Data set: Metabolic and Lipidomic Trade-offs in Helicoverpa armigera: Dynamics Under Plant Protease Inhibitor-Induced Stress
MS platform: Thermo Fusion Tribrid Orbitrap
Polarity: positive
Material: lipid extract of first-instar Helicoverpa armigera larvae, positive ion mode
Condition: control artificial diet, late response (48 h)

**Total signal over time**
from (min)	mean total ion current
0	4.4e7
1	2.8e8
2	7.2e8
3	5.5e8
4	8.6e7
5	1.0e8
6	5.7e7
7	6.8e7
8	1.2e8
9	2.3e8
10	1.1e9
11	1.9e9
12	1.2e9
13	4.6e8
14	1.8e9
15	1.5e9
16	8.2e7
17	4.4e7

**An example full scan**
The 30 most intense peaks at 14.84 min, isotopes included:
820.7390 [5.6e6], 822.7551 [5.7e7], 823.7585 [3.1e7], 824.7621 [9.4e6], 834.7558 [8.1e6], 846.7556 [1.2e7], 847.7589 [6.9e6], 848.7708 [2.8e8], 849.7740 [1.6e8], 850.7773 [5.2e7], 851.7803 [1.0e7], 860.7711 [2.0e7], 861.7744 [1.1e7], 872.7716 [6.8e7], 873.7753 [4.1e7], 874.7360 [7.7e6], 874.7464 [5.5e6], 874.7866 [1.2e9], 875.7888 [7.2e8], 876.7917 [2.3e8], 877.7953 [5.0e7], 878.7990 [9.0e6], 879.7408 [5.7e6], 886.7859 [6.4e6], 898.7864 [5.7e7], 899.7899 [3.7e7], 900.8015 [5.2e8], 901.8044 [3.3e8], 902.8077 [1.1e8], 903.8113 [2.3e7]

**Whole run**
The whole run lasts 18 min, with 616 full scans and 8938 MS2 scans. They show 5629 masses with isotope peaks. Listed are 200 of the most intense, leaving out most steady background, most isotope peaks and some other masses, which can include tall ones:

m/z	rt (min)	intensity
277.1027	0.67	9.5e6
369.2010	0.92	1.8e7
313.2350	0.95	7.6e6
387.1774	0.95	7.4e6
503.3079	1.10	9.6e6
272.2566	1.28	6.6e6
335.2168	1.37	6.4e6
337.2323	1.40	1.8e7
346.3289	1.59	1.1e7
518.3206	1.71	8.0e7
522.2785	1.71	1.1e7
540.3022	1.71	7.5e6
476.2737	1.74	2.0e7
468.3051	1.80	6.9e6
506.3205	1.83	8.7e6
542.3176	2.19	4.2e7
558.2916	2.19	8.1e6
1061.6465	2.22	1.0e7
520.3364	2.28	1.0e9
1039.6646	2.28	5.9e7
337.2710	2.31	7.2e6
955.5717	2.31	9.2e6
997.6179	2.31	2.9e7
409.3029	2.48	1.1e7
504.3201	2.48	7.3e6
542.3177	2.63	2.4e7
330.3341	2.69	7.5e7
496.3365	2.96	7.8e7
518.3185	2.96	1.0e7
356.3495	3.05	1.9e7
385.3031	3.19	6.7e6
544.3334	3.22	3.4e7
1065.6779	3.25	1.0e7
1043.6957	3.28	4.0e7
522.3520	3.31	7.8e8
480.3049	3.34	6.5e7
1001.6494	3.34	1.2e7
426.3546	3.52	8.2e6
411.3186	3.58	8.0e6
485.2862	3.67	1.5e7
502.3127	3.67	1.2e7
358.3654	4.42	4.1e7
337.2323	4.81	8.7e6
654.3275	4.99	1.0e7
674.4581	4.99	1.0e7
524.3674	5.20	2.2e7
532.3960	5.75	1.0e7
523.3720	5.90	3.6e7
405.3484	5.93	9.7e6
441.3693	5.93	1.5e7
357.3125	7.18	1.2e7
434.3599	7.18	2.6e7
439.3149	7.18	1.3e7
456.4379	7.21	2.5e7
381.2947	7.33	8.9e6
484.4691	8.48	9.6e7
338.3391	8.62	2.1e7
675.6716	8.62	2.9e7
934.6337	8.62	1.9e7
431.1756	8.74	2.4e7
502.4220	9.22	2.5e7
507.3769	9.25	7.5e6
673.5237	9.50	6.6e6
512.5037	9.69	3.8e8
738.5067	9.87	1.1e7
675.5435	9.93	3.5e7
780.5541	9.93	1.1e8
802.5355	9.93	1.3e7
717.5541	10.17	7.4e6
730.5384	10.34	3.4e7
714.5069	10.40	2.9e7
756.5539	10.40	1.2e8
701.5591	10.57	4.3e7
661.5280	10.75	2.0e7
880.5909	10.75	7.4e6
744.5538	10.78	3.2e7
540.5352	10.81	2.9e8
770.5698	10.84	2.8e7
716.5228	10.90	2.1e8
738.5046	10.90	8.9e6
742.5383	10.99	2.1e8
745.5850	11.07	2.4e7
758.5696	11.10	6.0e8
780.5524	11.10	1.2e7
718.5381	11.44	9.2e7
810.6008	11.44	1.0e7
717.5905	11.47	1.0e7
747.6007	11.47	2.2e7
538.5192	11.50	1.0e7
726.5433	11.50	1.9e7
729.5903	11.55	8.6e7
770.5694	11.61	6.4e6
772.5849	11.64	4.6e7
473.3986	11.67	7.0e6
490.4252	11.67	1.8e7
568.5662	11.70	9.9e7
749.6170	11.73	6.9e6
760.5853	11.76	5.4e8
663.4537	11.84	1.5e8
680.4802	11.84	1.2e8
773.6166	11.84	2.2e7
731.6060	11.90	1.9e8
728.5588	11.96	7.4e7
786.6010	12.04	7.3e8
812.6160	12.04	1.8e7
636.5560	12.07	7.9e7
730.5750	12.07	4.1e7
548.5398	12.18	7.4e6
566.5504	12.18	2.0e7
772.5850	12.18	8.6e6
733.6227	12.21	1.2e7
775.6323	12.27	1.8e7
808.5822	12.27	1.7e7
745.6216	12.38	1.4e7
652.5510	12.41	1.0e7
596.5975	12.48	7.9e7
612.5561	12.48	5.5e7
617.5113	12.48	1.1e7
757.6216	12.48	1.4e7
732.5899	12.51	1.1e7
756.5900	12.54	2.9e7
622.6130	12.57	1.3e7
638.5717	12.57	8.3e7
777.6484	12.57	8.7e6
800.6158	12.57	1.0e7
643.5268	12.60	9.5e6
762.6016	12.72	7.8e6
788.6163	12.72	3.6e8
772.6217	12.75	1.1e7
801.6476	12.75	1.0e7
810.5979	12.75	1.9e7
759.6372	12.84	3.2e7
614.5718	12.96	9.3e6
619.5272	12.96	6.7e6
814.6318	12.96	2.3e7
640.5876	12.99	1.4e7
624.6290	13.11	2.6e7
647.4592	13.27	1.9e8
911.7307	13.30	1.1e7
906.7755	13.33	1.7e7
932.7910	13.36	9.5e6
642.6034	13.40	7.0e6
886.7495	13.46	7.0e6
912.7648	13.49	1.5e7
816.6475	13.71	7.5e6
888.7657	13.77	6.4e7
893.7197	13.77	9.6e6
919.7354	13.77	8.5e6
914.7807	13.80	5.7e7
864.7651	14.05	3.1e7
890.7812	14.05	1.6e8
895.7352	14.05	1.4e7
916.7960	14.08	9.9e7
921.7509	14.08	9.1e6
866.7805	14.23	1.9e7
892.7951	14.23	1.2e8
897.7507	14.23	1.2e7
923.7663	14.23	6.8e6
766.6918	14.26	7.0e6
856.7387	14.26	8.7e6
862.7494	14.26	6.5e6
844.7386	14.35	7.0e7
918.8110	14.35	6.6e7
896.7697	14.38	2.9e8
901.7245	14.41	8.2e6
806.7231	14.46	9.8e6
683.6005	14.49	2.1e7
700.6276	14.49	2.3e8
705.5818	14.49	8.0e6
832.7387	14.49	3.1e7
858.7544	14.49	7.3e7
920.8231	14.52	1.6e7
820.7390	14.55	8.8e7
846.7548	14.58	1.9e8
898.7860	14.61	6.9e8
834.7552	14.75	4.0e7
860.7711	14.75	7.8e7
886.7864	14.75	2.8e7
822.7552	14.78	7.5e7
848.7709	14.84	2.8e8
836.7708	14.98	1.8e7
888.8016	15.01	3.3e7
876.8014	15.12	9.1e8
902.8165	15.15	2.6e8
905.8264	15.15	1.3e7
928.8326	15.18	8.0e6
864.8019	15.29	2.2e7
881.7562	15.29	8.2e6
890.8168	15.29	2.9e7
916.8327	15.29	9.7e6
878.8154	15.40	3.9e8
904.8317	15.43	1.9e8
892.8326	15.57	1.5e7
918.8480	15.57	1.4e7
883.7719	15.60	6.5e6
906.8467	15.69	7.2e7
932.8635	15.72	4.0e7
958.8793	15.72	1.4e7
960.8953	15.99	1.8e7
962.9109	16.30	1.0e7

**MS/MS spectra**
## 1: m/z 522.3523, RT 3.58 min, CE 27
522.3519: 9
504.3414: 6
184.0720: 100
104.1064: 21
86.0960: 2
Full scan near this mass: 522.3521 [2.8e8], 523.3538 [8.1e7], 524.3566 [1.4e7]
lysophosphatidylcholine; LPC 18:1; C26H52NO7P; [M+H]+. Double-bond position and branching are not determined.
Peak formulas, by exact mass: 104.1064 C5H14NO+ | 184.0720 C5H15NO4P+ | 504.3414 C26H51NO6P+ | 522.3519 C26H53NO7P+ (precursor)

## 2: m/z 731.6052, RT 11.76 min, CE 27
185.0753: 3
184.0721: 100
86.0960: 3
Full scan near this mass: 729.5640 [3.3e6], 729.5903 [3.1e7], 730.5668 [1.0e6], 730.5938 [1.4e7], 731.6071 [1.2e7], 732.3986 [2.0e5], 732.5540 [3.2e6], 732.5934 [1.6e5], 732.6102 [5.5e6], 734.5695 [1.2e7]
Lipid: SM 36:1;O2 (C41H83N2O6P, [M+H]+).
Peak formulas, by exact mass: 184.0721 C5H15NO4P+

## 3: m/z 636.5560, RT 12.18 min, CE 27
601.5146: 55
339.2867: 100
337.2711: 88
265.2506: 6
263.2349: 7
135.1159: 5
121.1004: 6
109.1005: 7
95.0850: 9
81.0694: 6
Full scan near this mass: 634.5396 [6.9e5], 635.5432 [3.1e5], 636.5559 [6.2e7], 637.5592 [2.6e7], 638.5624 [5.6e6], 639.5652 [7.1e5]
The fragments point to diacylglycerol: DG 18:1_18:2, C39H70O5, [M+NH4]+. Chain lengths come from the fragments; sn-positions and double-bond positions are open.
Peak formulas, by exact mass: 81.0694 C6H9+ | 95.0850 C7H11+ | 109.1005 C8H13+ | 121.1004 C9H13+ | 135.1159 C10H15+ | 263.2349 C18H31O+ | 265.2506 C18H33O+ | 337.2711 C21H37O3+ | 339.2867 C21H39O3+ | 601.5146 C39H69O4+

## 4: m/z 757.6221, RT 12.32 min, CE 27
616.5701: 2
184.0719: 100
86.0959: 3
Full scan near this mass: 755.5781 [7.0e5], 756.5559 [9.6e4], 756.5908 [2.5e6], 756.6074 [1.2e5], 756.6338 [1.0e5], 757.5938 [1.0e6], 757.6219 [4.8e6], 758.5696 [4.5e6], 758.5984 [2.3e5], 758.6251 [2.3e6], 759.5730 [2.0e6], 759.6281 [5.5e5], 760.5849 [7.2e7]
[M+H]+ of SM 38:2;O2, C43H85N2O6P.
Peak formulas, by exact mass: 184.0719 C5H15NO4P+

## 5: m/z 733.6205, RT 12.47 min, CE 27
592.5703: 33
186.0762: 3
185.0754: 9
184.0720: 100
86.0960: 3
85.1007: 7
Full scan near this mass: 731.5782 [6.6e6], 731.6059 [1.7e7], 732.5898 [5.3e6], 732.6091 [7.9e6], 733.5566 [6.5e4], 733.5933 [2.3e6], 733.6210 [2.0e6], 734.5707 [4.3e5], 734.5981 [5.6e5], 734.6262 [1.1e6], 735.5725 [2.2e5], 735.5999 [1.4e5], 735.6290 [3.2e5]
[M+H]+ of SM 36:0;O2, C41H85N2O6P.
Peak formulas, by exact mass: 85.1007 C6H13+ | 184.0720 C5H15NO4P+

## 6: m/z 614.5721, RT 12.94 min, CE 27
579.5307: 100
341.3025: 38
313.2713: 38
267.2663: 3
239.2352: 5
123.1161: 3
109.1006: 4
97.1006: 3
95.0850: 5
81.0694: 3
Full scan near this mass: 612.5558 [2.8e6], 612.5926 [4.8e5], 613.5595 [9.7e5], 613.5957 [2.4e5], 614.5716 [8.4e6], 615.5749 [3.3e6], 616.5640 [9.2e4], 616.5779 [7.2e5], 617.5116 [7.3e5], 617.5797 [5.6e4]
DG 16:0_18:0, C37H72O5, [M+NH4]+; diacylglycerol by its class-specific fragments. Branching and the place of the chain on the backbone are not determined.
Peak formulas, by exact mass: 95.0850 C7H11+ | 109.1006 C8H13+ | 239.2352 C16H31O+ | 313.2713 C19H37O3+ | 341.3025 C21H41O3+ | 579.5307 C37H71O4+

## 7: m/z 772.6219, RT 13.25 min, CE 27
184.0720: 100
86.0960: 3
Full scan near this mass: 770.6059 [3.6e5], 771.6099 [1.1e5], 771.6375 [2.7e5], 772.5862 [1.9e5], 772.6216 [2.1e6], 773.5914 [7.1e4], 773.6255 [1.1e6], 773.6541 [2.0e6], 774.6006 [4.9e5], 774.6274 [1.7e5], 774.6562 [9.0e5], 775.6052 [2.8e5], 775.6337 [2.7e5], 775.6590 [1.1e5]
[M+H]+ of PC O-36:2, C44H86NO7P.
Peak formulas, by exact mass: 184.0720 C5H15NO4P+

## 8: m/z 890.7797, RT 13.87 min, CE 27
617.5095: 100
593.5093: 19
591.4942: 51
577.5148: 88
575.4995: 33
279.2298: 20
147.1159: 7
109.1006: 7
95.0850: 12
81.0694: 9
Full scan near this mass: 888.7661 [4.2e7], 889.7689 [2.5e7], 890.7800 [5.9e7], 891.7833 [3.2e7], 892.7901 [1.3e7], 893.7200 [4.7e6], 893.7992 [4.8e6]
C55H100O7, [M+NH4]+: TG 52:3;O or an isomer (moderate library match).
Peak formulas, by exact mass: 279.2298 C18H31O2+ | 575.4995 C37H67O4+ | 577.5148 C37H69O4+ | 591.4942 C37H67O5+ | 593.5093 C37H69O5+ | 617.5095 C39H69O5+

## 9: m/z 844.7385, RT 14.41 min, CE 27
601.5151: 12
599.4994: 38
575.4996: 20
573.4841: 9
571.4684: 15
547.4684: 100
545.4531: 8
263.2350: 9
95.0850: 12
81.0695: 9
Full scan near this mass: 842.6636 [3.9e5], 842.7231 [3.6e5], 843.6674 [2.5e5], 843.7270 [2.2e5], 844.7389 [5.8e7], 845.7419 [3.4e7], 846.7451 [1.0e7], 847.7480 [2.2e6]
[M+NH4]+ of TG 50:4, C53H94O6 (rule-based lipid annotation).
Peak formulas, by exact mass: 81.0695 C6H9+ | 95.0850 C7H11+ | 263.2350 C18H31O+ | 545.4531 C35H61O4+ | 547.4684 C35H63O4+ | 571.4684 C37H63O4+ | 573.4841 C37H65O4+ | 575.4996 C37H67O4+ | 599.4994 C39H67O4+ | 601.5151 C39H69O4+

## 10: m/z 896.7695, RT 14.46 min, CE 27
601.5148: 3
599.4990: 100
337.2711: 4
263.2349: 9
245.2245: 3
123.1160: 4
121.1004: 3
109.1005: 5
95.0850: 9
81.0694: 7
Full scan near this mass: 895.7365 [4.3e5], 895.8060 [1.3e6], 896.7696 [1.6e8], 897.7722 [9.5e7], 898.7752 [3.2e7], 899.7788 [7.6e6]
triacylglycerol; TG 54:6; C57H98O6; [M+NH4]+.
Peak formulas, by exact mass: 81.0694 C6H9+ | 95.0850 C7H11+ | 109.1005 C8H13+ | 123.1160 C9H15+ | 263.2349 C18H31O+ | 337.2711 C21H37O3+ | 599.4990 C39H67O4+

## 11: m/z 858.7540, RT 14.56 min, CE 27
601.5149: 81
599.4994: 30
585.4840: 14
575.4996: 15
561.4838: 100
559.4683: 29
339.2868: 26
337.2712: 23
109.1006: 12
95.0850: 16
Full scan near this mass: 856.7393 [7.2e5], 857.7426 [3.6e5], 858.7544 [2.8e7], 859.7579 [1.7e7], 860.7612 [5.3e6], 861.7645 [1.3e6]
[M+NH4]+ of TG 51:4, C54H96O6 (rule-based lipid annotation).
Peak formulas, by exact mass: 95.0850 C7H11+ | 109.1006 C8H13+ | 337.2712 C21H37O3+ | 339.2868 C21H39O3+ | 559.4683 C36H63O4+ | 561.4838 C36H65O4+ | 575.4996 C37H67O4+ | 585.4840 C38H65O4+ | 599.4994 C39H67O4+ | 601.5149 C39H69O4+

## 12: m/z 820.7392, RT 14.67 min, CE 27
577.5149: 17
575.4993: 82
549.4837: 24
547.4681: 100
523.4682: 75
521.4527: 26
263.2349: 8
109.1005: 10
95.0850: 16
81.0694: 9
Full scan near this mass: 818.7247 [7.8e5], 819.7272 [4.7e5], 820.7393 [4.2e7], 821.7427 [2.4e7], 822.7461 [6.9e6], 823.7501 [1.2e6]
triacylglycerol; TG 48:2; C51H94O6; [M+NH4]+. Sum composition; the individual chains are not resolved.
Peak formulas, by exact mass: 81.0694 C6H9+ | 95.0850 C7H11+ | 109.1005 C8H13+ | 263.2349 C18H31O+ | 521.4527 C33H61O4+ | 523.4682 C33H63O4+ | 547.4681 C35H63O4+ | 549.4837 C35H65O4+ | 575.4993 C37H67O4+ | 577.5149 C37H69O4+

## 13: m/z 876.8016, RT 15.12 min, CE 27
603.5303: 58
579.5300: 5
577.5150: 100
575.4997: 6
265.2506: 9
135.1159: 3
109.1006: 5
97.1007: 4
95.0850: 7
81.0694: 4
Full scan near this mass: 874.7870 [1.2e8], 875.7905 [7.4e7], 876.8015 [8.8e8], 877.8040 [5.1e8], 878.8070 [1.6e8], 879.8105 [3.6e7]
Lipid: TG 52:2 (C55H102O6, [M+NH4]+). Only the total of carbons and double bonds is known.
Peak formulas, by exact mass: 95.0850 C7H11+ | 109.1006 C8H13+ | 265.2506 C18H33O+ | 575.4997 C37H67O4+ | 577.5150 C37H69O4+ | 579.5300 C37H71O4+ | 603.5303 C39H71O4+

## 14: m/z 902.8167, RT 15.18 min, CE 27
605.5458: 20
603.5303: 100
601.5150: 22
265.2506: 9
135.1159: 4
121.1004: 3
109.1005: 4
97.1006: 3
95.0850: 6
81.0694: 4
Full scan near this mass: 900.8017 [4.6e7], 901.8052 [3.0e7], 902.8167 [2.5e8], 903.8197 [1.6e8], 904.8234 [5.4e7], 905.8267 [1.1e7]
[M+NH4]+ of TG 54:3, C57H104O6 (rule-based lipid annotation). Only the total of carbons and double bonds is known.
Peak formulas, by exact mass: 81.0694 C6H9+ | 95.0850 C7H11+ | 109.1005 C8H13+ | 265.2506 C18H33O+ | 601.5150 C39H69O4+ | 603.5303 C39H71O4+ | 605.5458 C39H73O4+

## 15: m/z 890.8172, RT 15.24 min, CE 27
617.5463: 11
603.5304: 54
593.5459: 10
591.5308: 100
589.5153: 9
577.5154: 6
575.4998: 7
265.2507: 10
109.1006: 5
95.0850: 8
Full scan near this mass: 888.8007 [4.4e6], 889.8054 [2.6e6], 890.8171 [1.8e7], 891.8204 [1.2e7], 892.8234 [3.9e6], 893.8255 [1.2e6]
Lipid: TG 53:2 (C56H104O6, [M+NH4]+).
Peak formulas, by exact mass: 95.0850 C7H11+ | 109.1006 C8H13+ | 265.2507 C18H33O+ | 575.4998 C37H67O4+ | 577.5154 C37H69O4+ | 589.5153 C38H69O4+ | 591.5308 C38H71O4+ | 593.5459 C38H73O4+ | 603.5304 C39H71O4+ | 617.5463 C40H73O4+

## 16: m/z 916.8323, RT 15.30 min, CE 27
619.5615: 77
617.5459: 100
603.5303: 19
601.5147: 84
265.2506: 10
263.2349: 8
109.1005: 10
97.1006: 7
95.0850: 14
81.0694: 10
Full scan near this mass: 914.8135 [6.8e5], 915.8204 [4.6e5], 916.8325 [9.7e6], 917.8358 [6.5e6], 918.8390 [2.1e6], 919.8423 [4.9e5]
triacylglycerol; TG 55:3; C58H106O6; [M+NH4]+. Sum composition; the individual chains are not resolved.
Peak formulas, by exact mass: 81.0694 C6H9+ | 95.0850 C7H11+ | 97.1006 C7H13+ | 109.1005 C8H13+ | 263.2349 C18H31O+ | 265.2506 C18H33O+ | 601.5147 C39H69O4+ | 603.5303 C39H71O4+ | 617.5459 C40H73O4+ | 619.5615 C40H75O4+

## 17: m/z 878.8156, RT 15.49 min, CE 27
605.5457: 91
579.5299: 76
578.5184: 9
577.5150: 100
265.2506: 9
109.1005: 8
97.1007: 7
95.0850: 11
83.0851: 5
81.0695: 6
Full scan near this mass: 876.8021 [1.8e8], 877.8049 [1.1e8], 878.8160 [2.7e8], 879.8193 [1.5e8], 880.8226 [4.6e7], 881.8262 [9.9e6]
Lipid: TG 52:1 (C55H104O6, [M+NH4]+). Only the total of carbons and double bonds is known.
Peak formulas, by exact mass: 81.0695 C6H9+ | 83.0851 C6H11+ | 95.0850 C7H11+ | 97.1007 C7H13+ | 109.1005 C8H13+ | 265.2506 C18H33O+ | 577.5150 C37H69O4+ | 579.5299 C37H71O4+ | 605.5457 C39H73O4+

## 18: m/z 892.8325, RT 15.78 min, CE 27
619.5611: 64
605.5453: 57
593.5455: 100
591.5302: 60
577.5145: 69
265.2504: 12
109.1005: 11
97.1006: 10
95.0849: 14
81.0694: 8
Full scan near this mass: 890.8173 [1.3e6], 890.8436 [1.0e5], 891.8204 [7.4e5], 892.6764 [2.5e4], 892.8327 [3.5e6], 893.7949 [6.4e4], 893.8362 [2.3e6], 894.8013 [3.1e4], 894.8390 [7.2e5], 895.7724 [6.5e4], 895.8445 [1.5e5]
[M+NH4]+ of TG 53:1, C56H106O6 (rule-based lipid annotation). Sum composition; the individual chains are not resolved.
Peak formulas, by exact mass: 81.0694 C6H9+ | 95.0849 C7H11+ | 97.1006 C7H13+ | 109.1005 C8H13+ | 265.2504 C18H33O+ | 577.5145 C37H69O4+ | 591.5302 C38H71O4+ | 593.5455 C38H73O4+ | 605.5453 C39H73O4+ | 619.5611 C40H75O4+

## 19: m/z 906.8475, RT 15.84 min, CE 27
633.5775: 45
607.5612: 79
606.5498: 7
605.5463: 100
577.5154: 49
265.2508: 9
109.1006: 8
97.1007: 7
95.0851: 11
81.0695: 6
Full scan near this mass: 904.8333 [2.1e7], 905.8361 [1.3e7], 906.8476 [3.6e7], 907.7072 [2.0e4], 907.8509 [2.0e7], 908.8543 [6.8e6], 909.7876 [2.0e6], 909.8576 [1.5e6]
triacylglycerol; TG 54:1; C57H108O6; [M+NH4]+. Sum composition; the individual chains are not resolved.
Peak formulas, by exact mass: 81.0695 C6H9+ | 95.0851 C7H11+ | 97.1007 C7H13+ | 109.1006 C8H13+ | 265.2508 C18H33O+ | 577.5154 C37H69O4+ | 605.5463 C39H73O4+ | 607.5612 C39H75O4+ | 633.5775 C41H77O4+

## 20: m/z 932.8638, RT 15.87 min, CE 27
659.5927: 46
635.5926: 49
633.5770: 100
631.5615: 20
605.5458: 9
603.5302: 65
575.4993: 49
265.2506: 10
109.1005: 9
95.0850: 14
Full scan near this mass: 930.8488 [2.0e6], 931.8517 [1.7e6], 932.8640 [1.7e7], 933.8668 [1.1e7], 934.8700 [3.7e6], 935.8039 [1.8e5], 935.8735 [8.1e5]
Level 3: TG 56:2 | C59H110O6 | [M+NH4]+.
Peak formulas, by exact mass: 95.0850 C7H11+ | 109.1005 C8H13+ | 265.2506 C18H33O+ | 575.4993 C37H67O4+ | 603.5302 C39H71O4+ | 605.5458 C39H73O4+ | 631.5615 C41H75O4+ | 633.5770 C41H77O4+ | 635.5926 C41H79O4+ | 659.5927 C43H79O4+

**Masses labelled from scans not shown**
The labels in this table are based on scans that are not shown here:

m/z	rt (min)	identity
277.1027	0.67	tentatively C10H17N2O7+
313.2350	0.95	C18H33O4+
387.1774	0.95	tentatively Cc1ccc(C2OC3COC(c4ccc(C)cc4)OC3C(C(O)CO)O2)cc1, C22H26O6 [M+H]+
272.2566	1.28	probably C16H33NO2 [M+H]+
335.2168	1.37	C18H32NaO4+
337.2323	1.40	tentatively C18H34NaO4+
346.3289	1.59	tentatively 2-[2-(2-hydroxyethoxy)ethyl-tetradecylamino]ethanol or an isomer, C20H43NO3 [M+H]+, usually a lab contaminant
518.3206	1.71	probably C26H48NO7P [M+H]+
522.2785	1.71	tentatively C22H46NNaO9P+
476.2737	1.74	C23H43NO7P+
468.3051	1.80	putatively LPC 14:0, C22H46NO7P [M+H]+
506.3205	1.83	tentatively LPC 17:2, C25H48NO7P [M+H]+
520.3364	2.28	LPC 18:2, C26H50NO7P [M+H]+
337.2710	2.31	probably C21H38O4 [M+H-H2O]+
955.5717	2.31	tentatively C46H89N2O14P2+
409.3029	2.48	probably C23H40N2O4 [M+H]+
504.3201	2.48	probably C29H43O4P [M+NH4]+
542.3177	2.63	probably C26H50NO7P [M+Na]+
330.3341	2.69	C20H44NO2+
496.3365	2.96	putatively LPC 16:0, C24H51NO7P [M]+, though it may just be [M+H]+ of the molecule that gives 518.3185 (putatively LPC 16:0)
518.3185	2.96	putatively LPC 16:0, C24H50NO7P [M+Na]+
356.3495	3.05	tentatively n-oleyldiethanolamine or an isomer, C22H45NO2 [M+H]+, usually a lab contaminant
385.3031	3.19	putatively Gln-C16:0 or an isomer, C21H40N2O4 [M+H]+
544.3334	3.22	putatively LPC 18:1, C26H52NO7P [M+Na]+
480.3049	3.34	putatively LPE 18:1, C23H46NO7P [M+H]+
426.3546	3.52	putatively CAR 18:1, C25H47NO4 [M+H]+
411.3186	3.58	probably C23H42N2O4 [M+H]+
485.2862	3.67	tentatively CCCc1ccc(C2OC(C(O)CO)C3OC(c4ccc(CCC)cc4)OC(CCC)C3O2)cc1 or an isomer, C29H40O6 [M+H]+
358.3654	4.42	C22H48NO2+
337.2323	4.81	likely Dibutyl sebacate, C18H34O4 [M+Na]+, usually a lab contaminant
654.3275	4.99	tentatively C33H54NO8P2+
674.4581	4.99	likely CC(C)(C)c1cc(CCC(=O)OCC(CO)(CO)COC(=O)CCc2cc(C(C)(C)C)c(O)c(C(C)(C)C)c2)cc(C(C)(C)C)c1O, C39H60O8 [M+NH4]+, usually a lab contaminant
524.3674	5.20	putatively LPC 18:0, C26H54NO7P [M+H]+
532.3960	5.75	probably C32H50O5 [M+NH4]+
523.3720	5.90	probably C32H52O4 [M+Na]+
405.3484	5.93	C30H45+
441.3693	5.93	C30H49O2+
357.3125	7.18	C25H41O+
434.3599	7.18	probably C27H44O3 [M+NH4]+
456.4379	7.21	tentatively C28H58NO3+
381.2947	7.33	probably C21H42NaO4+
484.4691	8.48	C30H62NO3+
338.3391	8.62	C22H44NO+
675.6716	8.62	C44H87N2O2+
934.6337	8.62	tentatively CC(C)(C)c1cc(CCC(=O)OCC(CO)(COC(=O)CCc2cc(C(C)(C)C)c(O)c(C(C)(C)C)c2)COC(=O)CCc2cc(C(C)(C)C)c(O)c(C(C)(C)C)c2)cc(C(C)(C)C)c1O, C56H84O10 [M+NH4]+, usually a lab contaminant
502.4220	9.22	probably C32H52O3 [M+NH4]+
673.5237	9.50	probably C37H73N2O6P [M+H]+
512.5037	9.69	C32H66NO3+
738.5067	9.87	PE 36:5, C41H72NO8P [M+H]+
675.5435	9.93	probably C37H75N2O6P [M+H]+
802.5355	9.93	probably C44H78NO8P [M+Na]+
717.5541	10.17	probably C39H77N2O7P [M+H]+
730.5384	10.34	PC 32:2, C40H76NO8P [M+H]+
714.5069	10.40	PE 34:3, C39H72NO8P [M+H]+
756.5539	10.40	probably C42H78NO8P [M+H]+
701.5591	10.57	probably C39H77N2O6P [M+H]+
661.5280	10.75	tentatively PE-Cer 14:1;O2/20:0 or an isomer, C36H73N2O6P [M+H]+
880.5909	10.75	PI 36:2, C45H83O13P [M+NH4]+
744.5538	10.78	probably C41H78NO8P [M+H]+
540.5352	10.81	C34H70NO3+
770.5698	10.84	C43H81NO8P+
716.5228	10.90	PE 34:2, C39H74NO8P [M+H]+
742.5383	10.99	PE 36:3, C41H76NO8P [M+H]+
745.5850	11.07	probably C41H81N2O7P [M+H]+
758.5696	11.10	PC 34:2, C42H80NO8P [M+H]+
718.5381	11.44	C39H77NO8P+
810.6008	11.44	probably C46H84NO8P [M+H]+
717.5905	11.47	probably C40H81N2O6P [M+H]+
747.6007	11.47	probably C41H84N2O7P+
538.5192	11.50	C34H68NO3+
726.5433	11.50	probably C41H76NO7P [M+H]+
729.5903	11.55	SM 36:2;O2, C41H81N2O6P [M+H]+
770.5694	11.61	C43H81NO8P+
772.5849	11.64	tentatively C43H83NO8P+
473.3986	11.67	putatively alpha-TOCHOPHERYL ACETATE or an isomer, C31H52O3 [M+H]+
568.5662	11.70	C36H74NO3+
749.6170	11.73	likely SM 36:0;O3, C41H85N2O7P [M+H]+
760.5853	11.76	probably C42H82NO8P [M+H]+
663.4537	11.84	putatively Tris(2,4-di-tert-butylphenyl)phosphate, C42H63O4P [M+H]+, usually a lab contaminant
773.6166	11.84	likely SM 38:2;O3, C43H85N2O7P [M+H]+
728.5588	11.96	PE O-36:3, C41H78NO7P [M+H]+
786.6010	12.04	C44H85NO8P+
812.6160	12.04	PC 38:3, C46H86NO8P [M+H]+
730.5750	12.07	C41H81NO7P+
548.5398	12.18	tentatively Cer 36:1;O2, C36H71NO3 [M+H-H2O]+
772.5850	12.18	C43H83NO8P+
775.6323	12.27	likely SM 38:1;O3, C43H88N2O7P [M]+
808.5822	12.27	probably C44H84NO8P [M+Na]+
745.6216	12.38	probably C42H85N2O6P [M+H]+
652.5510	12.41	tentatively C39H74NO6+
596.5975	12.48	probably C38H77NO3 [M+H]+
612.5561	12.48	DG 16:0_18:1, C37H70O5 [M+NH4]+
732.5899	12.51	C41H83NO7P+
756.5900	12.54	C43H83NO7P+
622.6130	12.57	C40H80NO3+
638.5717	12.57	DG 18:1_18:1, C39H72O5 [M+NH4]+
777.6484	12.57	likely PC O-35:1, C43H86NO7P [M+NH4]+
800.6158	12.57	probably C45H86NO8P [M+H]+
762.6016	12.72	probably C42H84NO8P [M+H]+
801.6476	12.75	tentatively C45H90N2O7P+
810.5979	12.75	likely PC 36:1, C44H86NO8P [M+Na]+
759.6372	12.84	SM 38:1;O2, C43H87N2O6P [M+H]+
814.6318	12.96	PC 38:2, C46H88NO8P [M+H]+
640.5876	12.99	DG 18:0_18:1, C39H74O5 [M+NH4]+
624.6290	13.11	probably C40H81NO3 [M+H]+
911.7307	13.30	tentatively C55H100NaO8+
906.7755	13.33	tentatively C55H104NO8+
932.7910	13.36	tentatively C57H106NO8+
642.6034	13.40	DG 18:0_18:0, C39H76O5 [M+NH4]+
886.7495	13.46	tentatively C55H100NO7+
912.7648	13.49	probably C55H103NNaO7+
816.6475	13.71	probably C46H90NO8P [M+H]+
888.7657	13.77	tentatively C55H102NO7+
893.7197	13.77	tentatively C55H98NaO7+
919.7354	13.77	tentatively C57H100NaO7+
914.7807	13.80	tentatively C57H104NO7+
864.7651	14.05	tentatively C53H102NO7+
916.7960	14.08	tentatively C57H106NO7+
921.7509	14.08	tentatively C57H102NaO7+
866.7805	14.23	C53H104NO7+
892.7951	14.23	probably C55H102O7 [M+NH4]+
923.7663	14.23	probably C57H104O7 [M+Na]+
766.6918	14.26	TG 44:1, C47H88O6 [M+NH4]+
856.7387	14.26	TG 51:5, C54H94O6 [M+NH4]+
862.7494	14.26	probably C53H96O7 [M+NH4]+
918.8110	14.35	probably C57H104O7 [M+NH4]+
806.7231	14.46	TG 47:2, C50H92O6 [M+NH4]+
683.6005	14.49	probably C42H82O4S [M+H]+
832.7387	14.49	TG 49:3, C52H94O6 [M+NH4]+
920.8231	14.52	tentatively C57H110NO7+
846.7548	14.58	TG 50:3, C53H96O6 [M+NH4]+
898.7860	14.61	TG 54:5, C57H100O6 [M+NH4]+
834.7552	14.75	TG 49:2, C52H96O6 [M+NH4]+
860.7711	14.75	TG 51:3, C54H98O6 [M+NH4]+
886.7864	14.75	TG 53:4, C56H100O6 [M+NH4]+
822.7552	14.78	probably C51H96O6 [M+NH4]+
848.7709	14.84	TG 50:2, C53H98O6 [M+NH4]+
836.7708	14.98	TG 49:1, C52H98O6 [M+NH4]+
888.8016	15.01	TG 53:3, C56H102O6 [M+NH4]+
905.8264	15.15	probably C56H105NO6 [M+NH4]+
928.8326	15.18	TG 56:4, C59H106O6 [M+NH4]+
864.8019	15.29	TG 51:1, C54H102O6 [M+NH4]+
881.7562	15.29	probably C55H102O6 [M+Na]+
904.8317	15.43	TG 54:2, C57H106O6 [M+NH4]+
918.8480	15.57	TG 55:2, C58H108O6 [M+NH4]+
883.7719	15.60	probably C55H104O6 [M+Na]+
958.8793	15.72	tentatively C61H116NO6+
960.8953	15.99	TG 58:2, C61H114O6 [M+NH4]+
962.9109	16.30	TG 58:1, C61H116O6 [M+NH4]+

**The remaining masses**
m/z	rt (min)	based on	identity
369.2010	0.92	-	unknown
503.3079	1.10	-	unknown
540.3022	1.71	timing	probably [M+Na]+ of the molecule that gives 518.3206 (C26H48NO7P)
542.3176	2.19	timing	probably [M+Na]+ of the molecule that gives 520.3364 (LPC 18:2)
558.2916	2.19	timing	probably [M+K]+ of the molecule that gives 520.3364 (LPC 18:2)
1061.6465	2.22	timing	probably [2M+Na]+ of the molecule that gives 520.3364 (LPC 18:2)
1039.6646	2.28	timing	probably [2M+H]+ of the molecule that gives 520.3364 (LPC 18:2)
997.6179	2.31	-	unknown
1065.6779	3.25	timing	probably [2M+Na]+ of the molecule that gives 522.3520 (LPC 18:1)
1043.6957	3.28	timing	probably [2M+H]+ of the molecule that gives 522.3520 (LPC 18:1)
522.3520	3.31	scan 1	LPC 18:1, C26H52NO7P [M+H]+
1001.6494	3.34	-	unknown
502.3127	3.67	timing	probably [M+NH4]+ of the molecule that gives 485.2862 (C29H40O6)
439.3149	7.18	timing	probably [M+Na]+ of the molecule that gives 434.3599 (C27H44O3)
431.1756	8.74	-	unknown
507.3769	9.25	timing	probably [M+Na]+ of the molecule that gives 502.4220 (C32H52O3)
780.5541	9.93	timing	probably [M+H]+ of the molecule that gives 802.5355 (C44H78NO8P)
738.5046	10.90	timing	probably [M+Na]+ of the molecule that gives 716.5228 (PE 34:2)
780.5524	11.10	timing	probably [M+Na]+ of the molecule that gives 758.5696 (PC 34:2)
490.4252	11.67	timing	probably [M+NH4]+ of the molecule that gives 473.3986 (putatively alpha-TOCHOPHERYL ACETATE or an isomer)
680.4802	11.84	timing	probably [M+NH4]+ of the molecule that gives 663.4537 (putatively Tris(2,4-di-tert-butylphenyl)phosphate), usually a lab contaminant
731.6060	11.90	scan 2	SM 36:1;O2, C41H83N2O6P [M+H]+
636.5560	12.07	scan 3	DG 18:1_18:2, C39H70O5 [M+NH4]+
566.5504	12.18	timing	probably [M+H]+ of the molecule that gives 548.5398 (tentatively Cer 36:1;O2)
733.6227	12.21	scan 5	SM 36:0;O2, C41H85N2O6P [M+H]+
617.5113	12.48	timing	probably [M+Na]+ of the molecule that gives 612.5561 (DG 16:0_18:1)
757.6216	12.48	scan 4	SM 38:2;O2, C43H85N2O6P [M+H]+
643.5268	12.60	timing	probably [M+Na]+ of the molecule that gives 638.5717 (DG 18:1_18:1)
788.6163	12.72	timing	probably [M+H]+ of the molecule that gives 810.5979 (likely PC 36:1)
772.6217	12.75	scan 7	PC O-36:2, C44H86NO7P [M+H]+
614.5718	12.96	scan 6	DG 16:0_18:0, C37H72O5 [M+NH4]+
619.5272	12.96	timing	probably [M+Na]+ of the molecule that gives 614.5718 (DG 16:0_18:0)
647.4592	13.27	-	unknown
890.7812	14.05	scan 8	tentatively TG 52:3;O or an isomer, C55H100O7 [M+NH4]+
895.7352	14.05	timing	probably [M+Na]+ of the molecule that gives 890.7812 (tentatively TG 52:3;O or an isomer)
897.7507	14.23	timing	probably [M+Na]+ of the molecule that gives 892.7951 (C55H102O7)
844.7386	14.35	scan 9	TG 50:4, C53H94O6 [M+NH4]+
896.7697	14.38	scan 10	TG 54:6, C57H98O6 [M+NH4]+
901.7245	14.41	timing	probably [M+Na]+ of the molecule that gives 896.7697 (TG 54:6)
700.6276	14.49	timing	probably [M+NH4]+ of the molecule that gives 683.6005 (C42H82O4S)
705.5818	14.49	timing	probably [M+Na]+ of the molecule that gives 683.6005 (C42H82O4S)
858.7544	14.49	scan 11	TG 51:4, C54H96O6 [M+NH4]+
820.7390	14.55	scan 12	TG 48:2, C51H94O6 [M+NH4]+
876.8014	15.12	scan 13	TG 52:2, C55H102O6 [M+NH4]+
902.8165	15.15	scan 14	TG 54:3, C57H104O6 [M+NH4]+
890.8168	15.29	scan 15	TG 53:2, C56H104O6 [M+NH4]+
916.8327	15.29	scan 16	TG 55:3, C58H106O6 [M+NH4]+
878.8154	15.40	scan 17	TG 52:1, C55H104O6 [M+NH4]+
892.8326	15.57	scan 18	TG 53:1, C56H106O6 [M+NH4]+
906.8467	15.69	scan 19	TG 54:1, C57H108O6 [M+NH4]+
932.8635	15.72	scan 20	TG 56:2, C59H110O6 [M+NH4]+

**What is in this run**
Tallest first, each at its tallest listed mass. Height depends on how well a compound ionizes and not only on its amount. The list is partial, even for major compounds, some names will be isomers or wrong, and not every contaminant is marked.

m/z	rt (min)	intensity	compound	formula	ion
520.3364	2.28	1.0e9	LPC 18:2	C26H50NO7P	[M+H]+
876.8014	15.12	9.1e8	TG 52:2	C55H102O6	[M+NH4]+
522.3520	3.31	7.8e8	LPC 18:1	C26H52NO7P	[M+H]+
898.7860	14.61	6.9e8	TG 54:5	C57H100O6	[M+NH4]+
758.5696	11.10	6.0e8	PC 34:2	C42H80NO8P	[M+H]+
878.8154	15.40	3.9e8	TG 52:1	C55H104O6	[M+NH4]+
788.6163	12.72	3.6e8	likely PC 36:1	C44H86NO8P	probably [M+H]+
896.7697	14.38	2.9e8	TG 54:6	C57H98O6	[M+NH4]+
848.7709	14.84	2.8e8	TG 50:2	C53H98O6	[M+NH4]+
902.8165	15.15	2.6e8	TG 54:3	C57H104O6	[M+NH4]+
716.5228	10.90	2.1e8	PE 34:2	C39H74NO8P	[M+H]+
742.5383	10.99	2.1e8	PE 36:3	C41H76NO8P	[M+H]+
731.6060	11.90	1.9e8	SM 36:1;O2	C41H83N2O6P	[M+H]+
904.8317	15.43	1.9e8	TG 54:2	C57H106O6	[M+NH4]+
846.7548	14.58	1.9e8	TG 50:3	C53H96O6	[M+NH4]+
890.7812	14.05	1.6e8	tentatively TG 52:3;O or an isomer	C55H100O7	[M+NH4]+
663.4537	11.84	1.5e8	putatively Tris(2,4-di-tert-butylphenyl)phosphate, usually a lab contaminant	C42H63O4P	[M+H]+
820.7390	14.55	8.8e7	TG 48:2	C51H94O6	[M+NH4]+
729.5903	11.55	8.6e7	SM 36:2;O2	C41H81N2O6P	[M+H]+
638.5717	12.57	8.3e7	DG 18:1_18:1	C39H72O5	[M+NH4]+
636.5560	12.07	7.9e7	DG 18:1_18:2	C39H70O5	[M+NH4]+
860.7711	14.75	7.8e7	TG 51:3	C54H98O6	[M+NH4]+
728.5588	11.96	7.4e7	PE O-36:3	C41H78NO7P	[M+H]+
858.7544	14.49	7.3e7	TG 51:4	C54H96O6	[M+NH4]+
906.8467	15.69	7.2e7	TG 54:1	C57H108O6	[M+NH4]+
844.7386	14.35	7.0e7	TG 50:4	C53H94O6	[M+NH4]+
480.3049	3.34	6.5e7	putatively LPE 18:1	C23H46NO7P	[M+H]+
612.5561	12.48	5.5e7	DG 16:0_18:1	C37H70O5	[M+NH4]+
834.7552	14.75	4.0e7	TG 49:2	C52H96O6	[M+NH4]+
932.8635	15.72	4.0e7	TG 56:2	C59H110O6	[M+NH4]+
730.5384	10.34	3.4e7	PC 32:2	C40H76NO8P	[M+H]+
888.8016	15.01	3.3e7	TG 53:3	C56H102O6	[M+NH4]+
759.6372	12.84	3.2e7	SM 38:1;O2	C43H87N2O6P	[M+H]+
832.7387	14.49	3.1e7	TG 49:3	C52H94O6	[M+NH4]+
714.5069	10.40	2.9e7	PE 34:3	C39H72NO8P	[M+H]+
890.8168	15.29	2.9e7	TG 53:2	C56H104O6	[M+NH4]+
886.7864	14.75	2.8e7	TG 53:4	C56H100O6	[M+NH4]+
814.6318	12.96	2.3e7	PC 38:2	C46H88NO8P	[M+H]+
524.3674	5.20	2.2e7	putatively LPC 18:0	C26H54NO7P	[M+H]+
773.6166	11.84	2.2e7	likely SM 38:2;O3	C43H85N2O7P	[M+H]+
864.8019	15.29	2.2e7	TG 51:1	C54H102O6	[M+NH4]+
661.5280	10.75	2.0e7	tentatively PE-Cer 14:1;O2/20:0 or an isomer	C36H73N2O6P	[M+H]+
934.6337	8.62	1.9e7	tentatively CC(C)(C)c1cc(CCC(=O)OCC(CO)(COC(=O)CCc2cc(C(C)(C)C)c(O)c(C(C)(C)C)c2)COC(=O)CCc2cc(C(C)(C)C)c(O)c(C(C)(C)C)c2)cc(C(C)(C)C)c1O, usually a lab contaminant	C56H84O10	[M+NH4]+
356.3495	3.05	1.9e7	tentatively n-oleyldiethanolamine or an isomer, usually a lab contaminant	C22H45NO2	[M+H]+
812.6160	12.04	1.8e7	PC 38:3	C46H86NO8P	[M+H]+
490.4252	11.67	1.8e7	putatively alpha-TOCHOPHERYL ACETATE or an isomer	C31H52O3	probably [M+NH4]+
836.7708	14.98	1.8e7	TG 49:1	C52H98O6	[M+NH4]+
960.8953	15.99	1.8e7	TG 58:2	C61H114O6	[M+NH4]+
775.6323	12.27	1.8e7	likely SM 38:1;O3	C43H88N2O7P	[M]+
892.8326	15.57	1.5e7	TG 53:1	C56H106O6	[M+NH4]+
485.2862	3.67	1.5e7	tentatively CCCc1ccc(C2OC(C(O)CO)C3OC(c4ccc(CCC)cc4)OC(CCC)C3O2)cc1 or an isomer	C29H40O6	[M+H]+
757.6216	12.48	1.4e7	SM 38:2;O2	C43H85N2O6P	[M+H]+
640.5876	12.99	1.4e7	DG 18:0_18:1	C39H74O5	[M+NH4]+
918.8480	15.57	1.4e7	TG 55:2	C58H108O6	[M+NH4]+
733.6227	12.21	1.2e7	SM 36:0;O2	C41H85N2O6P	[M+H]+
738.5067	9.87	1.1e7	PE 36:5	C41H72NO8P	[M+H]+
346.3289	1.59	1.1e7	tentatively 2-[2-(2-hydroxyethoxy)ethyl-tetradecylamino]ethanol or an isomer, usually a lab contaminant	C20H43NO3	[M+H]+
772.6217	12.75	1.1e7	PC O-36:2	C44H86NO7P	[M+H]+
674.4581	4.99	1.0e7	likely CC(C)(C)c1cc(CCC(=O)OCC(CO)(CO)COC(=O)CCc2cc(C(C)(C)C)c(O)c(C(C)(C)C)c2)cc(C(C)(C)C)c1O, usually a lab contaminant	C39H60O8	[M+NH4]+
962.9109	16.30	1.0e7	TG 58:1	C61H116O6	[M+NH4]+
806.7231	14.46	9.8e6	TG 47:2	C50H92O6	[M+NH4]+
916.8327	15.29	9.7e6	TG 55:3	C58H106O6	[M+NH4]+
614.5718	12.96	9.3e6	DG 16:0_18:0	C37H72O5	[M+NH4]+
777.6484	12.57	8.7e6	likely PC O-35:1	C43H86NO7P	[M+NH4]+
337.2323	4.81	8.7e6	likely Dibutyl sebacate, usually a lab contaminant	C18H34O4	[M+Na]+
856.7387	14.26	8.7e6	TG 51:5	C54H94O6	[M+NH4]+
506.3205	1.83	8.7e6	tentatively LPC 17:2	C25H48NO7P	[M+H]+
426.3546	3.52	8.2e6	putatively CAR 18:1	C25H47NO4	[M+H]+
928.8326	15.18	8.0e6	TG 56:4	C59H106O6	[M+NH4]+